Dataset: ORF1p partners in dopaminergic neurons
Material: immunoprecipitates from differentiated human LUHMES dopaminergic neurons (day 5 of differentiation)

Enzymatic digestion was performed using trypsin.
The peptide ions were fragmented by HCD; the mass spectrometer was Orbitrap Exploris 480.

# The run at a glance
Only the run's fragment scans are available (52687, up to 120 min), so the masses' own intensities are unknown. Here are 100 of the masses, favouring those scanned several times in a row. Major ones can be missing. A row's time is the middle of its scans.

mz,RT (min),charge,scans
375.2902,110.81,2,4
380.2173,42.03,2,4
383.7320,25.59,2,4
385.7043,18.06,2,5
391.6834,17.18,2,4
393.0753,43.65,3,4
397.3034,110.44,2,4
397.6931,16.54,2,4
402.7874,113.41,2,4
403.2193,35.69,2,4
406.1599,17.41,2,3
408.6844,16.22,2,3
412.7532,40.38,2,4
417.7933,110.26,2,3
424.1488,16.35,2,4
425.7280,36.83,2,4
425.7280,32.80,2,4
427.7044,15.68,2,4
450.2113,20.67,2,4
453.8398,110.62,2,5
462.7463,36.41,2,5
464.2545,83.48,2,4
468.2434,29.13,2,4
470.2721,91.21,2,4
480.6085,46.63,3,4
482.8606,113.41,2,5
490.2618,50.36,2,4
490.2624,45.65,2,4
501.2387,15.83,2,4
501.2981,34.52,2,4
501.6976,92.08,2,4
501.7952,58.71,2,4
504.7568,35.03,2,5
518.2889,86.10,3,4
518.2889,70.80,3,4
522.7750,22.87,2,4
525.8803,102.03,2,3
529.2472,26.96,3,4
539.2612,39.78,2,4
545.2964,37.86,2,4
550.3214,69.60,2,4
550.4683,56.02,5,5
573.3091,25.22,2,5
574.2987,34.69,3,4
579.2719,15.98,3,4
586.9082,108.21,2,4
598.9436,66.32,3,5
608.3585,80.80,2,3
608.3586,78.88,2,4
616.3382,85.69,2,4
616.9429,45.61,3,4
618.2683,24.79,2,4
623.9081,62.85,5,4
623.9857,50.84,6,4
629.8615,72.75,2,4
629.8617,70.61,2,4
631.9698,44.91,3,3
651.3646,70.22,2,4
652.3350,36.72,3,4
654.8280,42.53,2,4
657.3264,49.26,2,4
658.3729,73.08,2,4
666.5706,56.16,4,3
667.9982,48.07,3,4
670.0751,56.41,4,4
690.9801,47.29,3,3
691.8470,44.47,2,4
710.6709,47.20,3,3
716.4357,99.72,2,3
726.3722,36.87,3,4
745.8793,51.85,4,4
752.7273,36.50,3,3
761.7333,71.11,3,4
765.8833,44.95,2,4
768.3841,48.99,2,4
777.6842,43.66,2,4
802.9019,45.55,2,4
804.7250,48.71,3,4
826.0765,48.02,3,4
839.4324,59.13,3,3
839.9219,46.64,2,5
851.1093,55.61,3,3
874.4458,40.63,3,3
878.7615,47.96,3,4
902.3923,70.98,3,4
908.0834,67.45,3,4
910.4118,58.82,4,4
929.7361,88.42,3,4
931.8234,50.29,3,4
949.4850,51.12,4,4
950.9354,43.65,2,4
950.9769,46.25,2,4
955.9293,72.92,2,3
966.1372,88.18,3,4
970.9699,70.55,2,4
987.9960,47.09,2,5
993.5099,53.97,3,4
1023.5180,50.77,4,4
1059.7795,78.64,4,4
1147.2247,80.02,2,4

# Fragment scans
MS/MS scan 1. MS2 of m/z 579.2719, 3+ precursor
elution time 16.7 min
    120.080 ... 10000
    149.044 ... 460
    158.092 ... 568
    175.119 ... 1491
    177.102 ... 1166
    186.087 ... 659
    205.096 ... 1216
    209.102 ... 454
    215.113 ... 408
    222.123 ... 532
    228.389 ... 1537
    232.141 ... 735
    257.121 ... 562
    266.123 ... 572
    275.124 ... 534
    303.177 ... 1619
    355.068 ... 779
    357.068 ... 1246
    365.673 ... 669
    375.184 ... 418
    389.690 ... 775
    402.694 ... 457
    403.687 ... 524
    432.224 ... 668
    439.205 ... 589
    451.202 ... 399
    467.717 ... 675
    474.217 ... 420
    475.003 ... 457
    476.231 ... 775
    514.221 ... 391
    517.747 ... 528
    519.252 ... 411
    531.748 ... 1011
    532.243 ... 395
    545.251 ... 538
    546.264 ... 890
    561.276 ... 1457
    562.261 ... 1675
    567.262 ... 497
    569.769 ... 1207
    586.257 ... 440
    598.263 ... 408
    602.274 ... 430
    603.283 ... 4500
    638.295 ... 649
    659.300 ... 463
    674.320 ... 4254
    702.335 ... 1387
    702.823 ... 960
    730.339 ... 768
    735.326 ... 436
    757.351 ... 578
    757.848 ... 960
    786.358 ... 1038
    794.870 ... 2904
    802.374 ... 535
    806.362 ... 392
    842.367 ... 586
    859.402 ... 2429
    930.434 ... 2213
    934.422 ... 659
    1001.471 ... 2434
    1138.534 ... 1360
First choice: FGQGAHHAAGQAGNEAGR (confidence 0.99)
Fragment annotation: 175.119 y1, 232.141 y2, 303.177 y3, 432.224 y4, 546.264 y5, 603.283 y6, 674.320 y7, 802.374 y8, 859.402 y9, 930.434 y10, 1001.471 y11, 1138.534 y12, 569.769 y12²⁺, 638.295 y13²⁺, 702.335 y15²⁺, 794.870 y17²⁺, 205.096 b2, 598.263 b6, 735.326 b7, 806.362 b8, 403.687 b8²⁺, 439.205 b9²⁺, 934.422 b10, 467.717 b10²⁺, 531.748 b11²⁺, 567.262 b12²⁺, 158.092 y1-NH3, 215.113 y2-NH3, 586.257 y6-NH3, 842.367 y9-NH3, 757.351 y16-H2O²⁺, 757.848 y16-NH3²⁺, 786.358 y17-NH3²⁺, 177.102 a2, 186.087 int GQ, 209.102 int AH, 266.123 int GAH, 275.124 int HH, 120.080 imm. F

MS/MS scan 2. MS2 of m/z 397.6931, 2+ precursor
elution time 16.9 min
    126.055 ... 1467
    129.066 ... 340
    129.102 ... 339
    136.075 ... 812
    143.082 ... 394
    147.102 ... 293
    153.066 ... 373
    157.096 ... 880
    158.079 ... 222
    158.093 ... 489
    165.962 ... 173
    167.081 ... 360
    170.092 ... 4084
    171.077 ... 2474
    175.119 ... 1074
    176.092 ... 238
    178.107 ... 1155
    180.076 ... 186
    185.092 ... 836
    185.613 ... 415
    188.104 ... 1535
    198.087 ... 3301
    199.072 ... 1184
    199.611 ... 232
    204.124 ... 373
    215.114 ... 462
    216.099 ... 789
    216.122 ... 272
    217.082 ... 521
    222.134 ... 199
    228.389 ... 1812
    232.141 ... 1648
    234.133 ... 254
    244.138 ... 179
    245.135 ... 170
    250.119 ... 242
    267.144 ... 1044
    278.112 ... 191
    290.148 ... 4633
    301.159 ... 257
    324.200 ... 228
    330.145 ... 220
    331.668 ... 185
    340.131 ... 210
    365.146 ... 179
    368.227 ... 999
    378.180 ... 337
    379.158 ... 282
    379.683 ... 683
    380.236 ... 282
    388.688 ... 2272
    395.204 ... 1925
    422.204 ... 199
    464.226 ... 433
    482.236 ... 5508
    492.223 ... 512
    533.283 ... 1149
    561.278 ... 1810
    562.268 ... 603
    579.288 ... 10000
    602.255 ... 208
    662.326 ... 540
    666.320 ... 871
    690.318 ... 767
First choice: QSPSYGR (confidence 0.99)
Fragment annotation: 175.119 y1, 232.141 y2, 395.204 y3, 482.236 y4, 579.288 y5, 290.148 y5²⁺, 666.320 y6, 216.099 b2, 158.093 y1-NH3, 215.114 y2-NH3, 378.180 y3-NH3, 464.226 y4-H2O, 561.278 y5-H2O, 562.268 y5-NH3, 198.087 b2-H2O, 199.072 b2-NH3, 602.255 b6-H2O, 188.104 a2, 388.688 precursor-H2O²⁺, 157.096 int SP-CO, 167.081 int SP-H2O, 185.092 int SP, 136.075 imm. Y

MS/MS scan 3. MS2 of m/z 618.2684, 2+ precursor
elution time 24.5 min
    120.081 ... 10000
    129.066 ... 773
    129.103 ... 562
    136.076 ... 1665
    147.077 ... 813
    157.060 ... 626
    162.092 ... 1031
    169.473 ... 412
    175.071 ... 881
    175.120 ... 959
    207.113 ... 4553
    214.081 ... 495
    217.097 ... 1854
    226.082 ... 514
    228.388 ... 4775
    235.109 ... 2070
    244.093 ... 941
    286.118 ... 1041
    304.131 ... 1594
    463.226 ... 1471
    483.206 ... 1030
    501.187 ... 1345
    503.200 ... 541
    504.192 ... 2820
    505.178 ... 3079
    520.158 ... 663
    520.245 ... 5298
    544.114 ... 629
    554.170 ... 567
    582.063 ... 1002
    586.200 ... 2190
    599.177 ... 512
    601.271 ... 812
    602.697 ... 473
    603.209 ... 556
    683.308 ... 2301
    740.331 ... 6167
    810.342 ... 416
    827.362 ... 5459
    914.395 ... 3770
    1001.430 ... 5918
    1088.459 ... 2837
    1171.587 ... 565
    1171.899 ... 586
First choice: FSSSSGYGGGSSR (confidence 0.99)
Fragment annotation: 175.120 y1, 463.226 y5, 520.245 y6, 683.308 y7, 740.331 y8, 827.362 y9, 914.395 y10, 1001.430 y11, 1088.459 y12, 235.109 b2, 810.342 y9-NH3, 217.097 b2-H2O, 304.131 b3-H2O, 207.113 a2, 147.077 int SS-CO, 157.060 int SS-H2O, 175.071 int SS, 120.081 imm. F, 136.076 imm. Y

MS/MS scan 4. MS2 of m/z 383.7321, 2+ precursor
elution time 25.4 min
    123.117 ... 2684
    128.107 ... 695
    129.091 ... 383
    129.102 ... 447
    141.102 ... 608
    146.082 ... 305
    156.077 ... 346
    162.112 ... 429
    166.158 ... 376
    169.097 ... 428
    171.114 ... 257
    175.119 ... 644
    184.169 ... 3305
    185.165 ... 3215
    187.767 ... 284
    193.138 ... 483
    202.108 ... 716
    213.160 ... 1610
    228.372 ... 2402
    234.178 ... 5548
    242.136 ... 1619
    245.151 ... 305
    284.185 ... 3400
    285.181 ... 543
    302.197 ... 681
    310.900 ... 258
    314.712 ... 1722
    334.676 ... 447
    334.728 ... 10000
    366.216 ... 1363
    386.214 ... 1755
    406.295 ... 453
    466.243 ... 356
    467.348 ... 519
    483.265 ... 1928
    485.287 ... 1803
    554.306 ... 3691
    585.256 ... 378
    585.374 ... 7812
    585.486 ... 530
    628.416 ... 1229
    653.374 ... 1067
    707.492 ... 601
First choice: IVAPPGGR (confidence 0.98)
Fragment annotation: 175.119 y1, 386.214 y4, 483.265 y5, 242.136 y5²⁺, 554.306 y6, 653.374 y7, 213.160 b2, 466.243 y5-NH3, 185.165 a2

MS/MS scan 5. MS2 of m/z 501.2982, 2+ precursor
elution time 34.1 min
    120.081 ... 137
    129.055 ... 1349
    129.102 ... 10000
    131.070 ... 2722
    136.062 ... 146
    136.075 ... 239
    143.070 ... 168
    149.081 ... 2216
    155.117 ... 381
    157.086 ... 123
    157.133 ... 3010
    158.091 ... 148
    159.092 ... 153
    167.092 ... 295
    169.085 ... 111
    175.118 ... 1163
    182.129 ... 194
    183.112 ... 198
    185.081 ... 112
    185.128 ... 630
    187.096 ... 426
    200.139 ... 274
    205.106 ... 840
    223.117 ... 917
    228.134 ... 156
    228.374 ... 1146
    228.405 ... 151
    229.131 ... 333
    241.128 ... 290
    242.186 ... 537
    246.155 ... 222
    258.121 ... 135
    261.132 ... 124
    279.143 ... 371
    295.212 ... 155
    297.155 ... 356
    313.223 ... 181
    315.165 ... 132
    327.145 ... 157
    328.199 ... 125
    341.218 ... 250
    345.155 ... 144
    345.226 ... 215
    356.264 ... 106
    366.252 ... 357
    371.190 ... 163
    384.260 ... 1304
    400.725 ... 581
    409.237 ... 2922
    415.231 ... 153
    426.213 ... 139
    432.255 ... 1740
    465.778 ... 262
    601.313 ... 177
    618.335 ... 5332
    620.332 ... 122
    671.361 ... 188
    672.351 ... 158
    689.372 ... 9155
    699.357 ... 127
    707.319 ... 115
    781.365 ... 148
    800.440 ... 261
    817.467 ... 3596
First choice: ALKAWSVAR (confidence 0.99)
Fragment annotation: 175.118 y1, 246.155 y2, 345.226 y3, 432.255 y4, 618.335 y5, 689.372 y6, 817.467 y7, 409.237 y7²⁺, 465.778 y8²⁺, 185.128 b2, 313.223 b3, 384.260 b4, 158.091 y1-NH3, 229.131 y2-NH3, 328.199 y3-NH3, 415.231 y4-NH3, 601.313 y5-NH3, 671.361 y6-H2O, 672.351 y6-NH3, 800.440 y7-NH3, 400.725 y7-NH3²⁺, 295.212 b3-H2O, 366.252 b4-H2O, 157.133 a2, 356.264 a4, 200.139 int KA, 242.186 int LK, 258.121 int AW, 327.145 int AWS-H2O, 345.155 int AWS, 159.092 imm. W

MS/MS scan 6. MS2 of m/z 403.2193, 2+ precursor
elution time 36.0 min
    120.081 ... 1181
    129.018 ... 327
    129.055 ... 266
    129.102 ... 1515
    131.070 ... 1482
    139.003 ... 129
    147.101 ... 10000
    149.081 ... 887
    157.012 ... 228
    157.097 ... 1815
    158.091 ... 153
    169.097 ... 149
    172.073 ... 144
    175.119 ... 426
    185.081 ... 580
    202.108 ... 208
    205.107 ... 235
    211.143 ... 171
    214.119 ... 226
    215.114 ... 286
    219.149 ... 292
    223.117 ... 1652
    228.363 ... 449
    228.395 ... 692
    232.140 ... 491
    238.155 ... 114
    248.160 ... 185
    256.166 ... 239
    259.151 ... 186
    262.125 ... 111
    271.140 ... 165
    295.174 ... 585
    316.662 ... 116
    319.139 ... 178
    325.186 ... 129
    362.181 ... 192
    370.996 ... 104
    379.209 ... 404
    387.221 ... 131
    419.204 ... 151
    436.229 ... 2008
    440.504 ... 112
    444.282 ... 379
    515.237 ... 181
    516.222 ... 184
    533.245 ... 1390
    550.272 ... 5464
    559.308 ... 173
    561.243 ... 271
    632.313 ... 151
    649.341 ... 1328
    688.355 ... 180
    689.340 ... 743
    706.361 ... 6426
First choice: VGVNGFGR (confidence 0.99)
Fragment annotation: 175.119 y1, 232.140 y2, 379.209 y3, 436.229 y4, 550.272 y5, 649.341 y6, 706.361 y7, 157.097 b2, 256.166 b3, 158.091 y1-NH3, 215.114 y2-NH3, 362.181 y3-NH3, 419.204 y4-NH3, 533.245 y5-NH3, 632.313 y6-NH3, 316.662 y6-NH3²⁺, 689.340 y7-NH3, 238.155 b3-H2O, 129.102 a2, 172.073 int NG, 214.119 int VN, 271.140 int GVN, 319.139 int NGF, 120.081 imm. F

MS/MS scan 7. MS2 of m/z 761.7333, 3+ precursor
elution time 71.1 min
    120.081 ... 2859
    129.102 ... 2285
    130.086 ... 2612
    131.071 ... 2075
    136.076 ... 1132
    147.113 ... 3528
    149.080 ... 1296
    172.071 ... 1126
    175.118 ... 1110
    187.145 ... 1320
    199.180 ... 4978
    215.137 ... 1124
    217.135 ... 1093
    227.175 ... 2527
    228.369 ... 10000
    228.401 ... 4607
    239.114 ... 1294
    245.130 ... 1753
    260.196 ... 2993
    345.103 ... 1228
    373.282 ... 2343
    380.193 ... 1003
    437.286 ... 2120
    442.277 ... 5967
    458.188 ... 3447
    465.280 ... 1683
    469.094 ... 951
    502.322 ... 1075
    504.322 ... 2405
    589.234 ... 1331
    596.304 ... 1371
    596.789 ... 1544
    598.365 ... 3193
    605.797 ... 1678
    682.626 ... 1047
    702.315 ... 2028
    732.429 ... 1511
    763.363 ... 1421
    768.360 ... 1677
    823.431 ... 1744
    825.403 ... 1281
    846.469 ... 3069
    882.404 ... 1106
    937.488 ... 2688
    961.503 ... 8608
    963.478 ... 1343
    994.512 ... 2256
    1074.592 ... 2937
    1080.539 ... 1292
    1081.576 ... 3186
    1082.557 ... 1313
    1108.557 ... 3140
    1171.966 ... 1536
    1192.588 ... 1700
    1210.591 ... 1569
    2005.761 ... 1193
First choice: IITHPNFNGNTLDNDIMLIK (confidence 0.99)
Fragment annotation: 147.113 y1, 260.196 y2, 373.282 y3, 187.145 y3²⁺, 504.322 y4, 732.429 y6, 846.469 y7, 961.503 y8, 1074.592 y9, 227.175 b2, 465.280 b4, 823.431 b7, 937.488 b8, 994.512 b9, 1108.557 b10, 129.102 y1-H2O, 130.086 y1-NH3, 1192.588 b11-NH3, 596.304 b11-H2O²⁺, 596.789 b11-NH3²⁺, 199.180 a2, 437.286 a4, 172.071 int NG, 215.137 int IT, 217.135 int IM-CO, 239.114 int TH, 245.130 int IM, 345.103 int DND, 458.188 int LDND, 120.081 imm. F

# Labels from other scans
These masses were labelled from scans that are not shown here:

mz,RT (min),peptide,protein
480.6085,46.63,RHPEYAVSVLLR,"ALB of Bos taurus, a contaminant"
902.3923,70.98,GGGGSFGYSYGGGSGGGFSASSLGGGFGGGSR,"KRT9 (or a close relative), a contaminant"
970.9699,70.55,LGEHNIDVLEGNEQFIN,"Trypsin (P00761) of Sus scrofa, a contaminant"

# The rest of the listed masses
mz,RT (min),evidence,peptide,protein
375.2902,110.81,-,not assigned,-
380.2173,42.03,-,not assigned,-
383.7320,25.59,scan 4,IVAPPGGR,DPYSL2 (or a close relative)
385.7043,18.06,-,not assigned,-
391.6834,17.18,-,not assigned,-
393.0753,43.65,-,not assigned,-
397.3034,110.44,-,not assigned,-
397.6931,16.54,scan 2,QSPSYGR,"HRNR, a contaminant"
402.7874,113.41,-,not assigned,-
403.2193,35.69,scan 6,VGVNGFGR,GAPDH
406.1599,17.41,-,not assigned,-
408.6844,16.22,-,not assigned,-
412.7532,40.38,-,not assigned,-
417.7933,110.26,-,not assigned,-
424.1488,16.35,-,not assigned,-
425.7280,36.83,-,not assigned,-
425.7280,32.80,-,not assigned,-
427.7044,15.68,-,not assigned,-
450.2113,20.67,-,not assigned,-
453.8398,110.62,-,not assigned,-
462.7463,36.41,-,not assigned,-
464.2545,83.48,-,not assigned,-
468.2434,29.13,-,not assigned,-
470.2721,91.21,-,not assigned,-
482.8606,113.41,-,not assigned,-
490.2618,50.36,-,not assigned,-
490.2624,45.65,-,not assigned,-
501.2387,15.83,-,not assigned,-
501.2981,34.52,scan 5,ALKAWSVAR,"ALB of Bos taurus, a contaminant"
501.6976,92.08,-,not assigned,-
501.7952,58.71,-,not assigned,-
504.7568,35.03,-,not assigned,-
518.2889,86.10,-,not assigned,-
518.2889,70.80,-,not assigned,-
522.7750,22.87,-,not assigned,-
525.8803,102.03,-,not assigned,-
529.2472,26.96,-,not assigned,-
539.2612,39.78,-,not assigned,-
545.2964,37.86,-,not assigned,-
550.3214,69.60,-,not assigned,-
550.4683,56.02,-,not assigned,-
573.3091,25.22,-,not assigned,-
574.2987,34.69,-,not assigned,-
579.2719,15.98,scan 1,FGQGAHHAAGQAGNEAGR,SBSN
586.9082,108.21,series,"likely an ethoxylated polymer, one of a series with steps of C2H4O",-
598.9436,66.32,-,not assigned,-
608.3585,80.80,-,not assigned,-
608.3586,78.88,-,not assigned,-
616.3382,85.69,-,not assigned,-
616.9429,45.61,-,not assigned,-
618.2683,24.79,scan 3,FSSSSGYGGGSSR,"KRT9 (or a close relative), a contaminant"
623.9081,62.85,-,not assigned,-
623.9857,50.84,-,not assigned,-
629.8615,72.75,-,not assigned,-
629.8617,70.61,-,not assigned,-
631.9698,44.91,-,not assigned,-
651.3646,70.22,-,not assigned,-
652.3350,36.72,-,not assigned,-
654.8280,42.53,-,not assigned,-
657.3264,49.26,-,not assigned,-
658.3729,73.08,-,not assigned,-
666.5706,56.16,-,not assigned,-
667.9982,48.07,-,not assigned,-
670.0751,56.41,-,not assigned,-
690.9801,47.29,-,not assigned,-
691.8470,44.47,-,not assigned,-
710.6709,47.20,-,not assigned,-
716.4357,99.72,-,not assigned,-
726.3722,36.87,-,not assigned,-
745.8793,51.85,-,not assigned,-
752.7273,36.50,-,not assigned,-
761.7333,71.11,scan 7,IITHPNFNGNTLDNDIMLIK,"Trypsin (P00761) of Sus scrofa, a contaminant"
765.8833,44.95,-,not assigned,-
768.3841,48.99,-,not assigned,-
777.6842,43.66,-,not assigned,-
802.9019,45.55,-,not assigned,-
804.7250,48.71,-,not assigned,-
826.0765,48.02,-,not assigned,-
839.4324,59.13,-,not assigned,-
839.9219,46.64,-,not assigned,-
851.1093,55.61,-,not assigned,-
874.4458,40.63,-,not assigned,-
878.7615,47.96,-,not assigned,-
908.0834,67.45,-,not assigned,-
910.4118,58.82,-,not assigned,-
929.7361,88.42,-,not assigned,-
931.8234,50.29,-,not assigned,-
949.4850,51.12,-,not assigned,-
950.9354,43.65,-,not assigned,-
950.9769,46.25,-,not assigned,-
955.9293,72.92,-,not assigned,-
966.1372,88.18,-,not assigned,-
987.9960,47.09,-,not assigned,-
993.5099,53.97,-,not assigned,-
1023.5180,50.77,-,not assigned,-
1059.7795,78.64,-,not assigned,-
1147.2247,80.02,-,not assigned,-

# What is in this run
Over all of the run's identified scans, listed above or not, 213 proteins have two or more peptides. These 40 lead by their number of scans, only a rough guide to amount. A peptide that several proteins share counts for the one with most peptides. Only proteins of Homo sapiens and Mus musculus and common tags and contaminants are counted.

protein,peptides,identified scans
"Hornerin (HRNR, Q86YZ3), a common contaminant",130,263
"Keratin, type I cytoskeletal 9 (KRT9, P35527), a common contaminant",121,214
"Keratin, type II cytoskeletal 1 (KRT1, P04264), a common contaminant",101,146
"Albumin (ALB, P02769, Bos taurus), a common contaminant",36,100
"Desmoplakin (DSP, P15924)",85,96
"Desmoglein-1 (DSG1, Q02413), a common contaminant",52,91
"Suprabasin (SBSN, Q6UWP8)",45,84
"Keratin, type II cytoskeletal 2 epidermal (KRT2, P35908), a common contaminant",55,80
"Trypsin (P00761, Sus scrofa), a common contaminant",15,76
"Keratin, type I cytoskeletal 10 (KRT10, P13645), a common contaminant",42,58
"Desmocollin-1 (DSC1, Q08554), a common contaminant",35,53
"Actin, cytoplasmic 2 (ACTG1, P63261) (or a close relative)",31,53
"Filaggrin (FLG, P20930), a common contaminant",41,52
"Calmodulin-like protein 5 (CALML5, Q9NZT1), a common contaminant",23,50
"Dermokine (DMKN, Q6E0U4)",20,31
"Heat shock protein beta-1 (HSPB1, P04792)",12,29
"Keratin, type II cytoskeletal 5 (KRT5, P13647), a common contaminant",24,27
"Keratin, type II cytoskeletal 6A (KRT6A, P02538), a common contaminant",19,24
"Galectin-7 (LGALS7, P47929)",16,22
"Dermcidin (DCD, P81605), a common contaminant",16,22
"Heterogeneous nuclear ribonucleoprotein M (HNRNPM, P52272)",16,21
"Fatty acid-binding protein 5 (FABP5, Q01469)",8,21
"Glyceraldehyde-3-phosphate dehydrogenase (GAPDH, P04406)",15,20
"Pyruvate kinase PKM (PKM, P14618)",14,19
"Filaggrin-2 (FLG2, Q5D862), a common contaminant",14,19
"LINE-1 retrotransposable element ORF1 protein (L1RE1, Q9UN81)",13,19
"Keratin, type I cytoskeletal 14 (KRT14, P02533), a common contaminant",11,19
"Histone H1.4 (H1-4, P10412)",10,18
"Submaxillary gland androgen-regulated protein 3B (SMR3B, P02814)",7,18
"Desmocollin-3 (DSC3, Q14574), a common contaminant",12,15
"Catalase (CAT, P04040)",10,14
"Histone H1.5 (H1-5, P16401)",8,14
"Alpha-enolase (ENO1, P06733)",11,13
"Caspase-14 (CASP14, P31944), a common contaminant",7,13
"Junction plakoglobin (JUP, P14923)",11,12
"Annexin A1 (ANXA1, P04083)",10,12
"Annexin A2 (ANXA2, P07355)",10,12
"Heterogeneous nuclear ribonucleoprotein U (HNRNPU, Q00839)",9,12
"Histone H2B type 1-D (H2BC5, P58876) (or a close relative)",8,12
"Histone H4 (H4C1, P62805)",7,12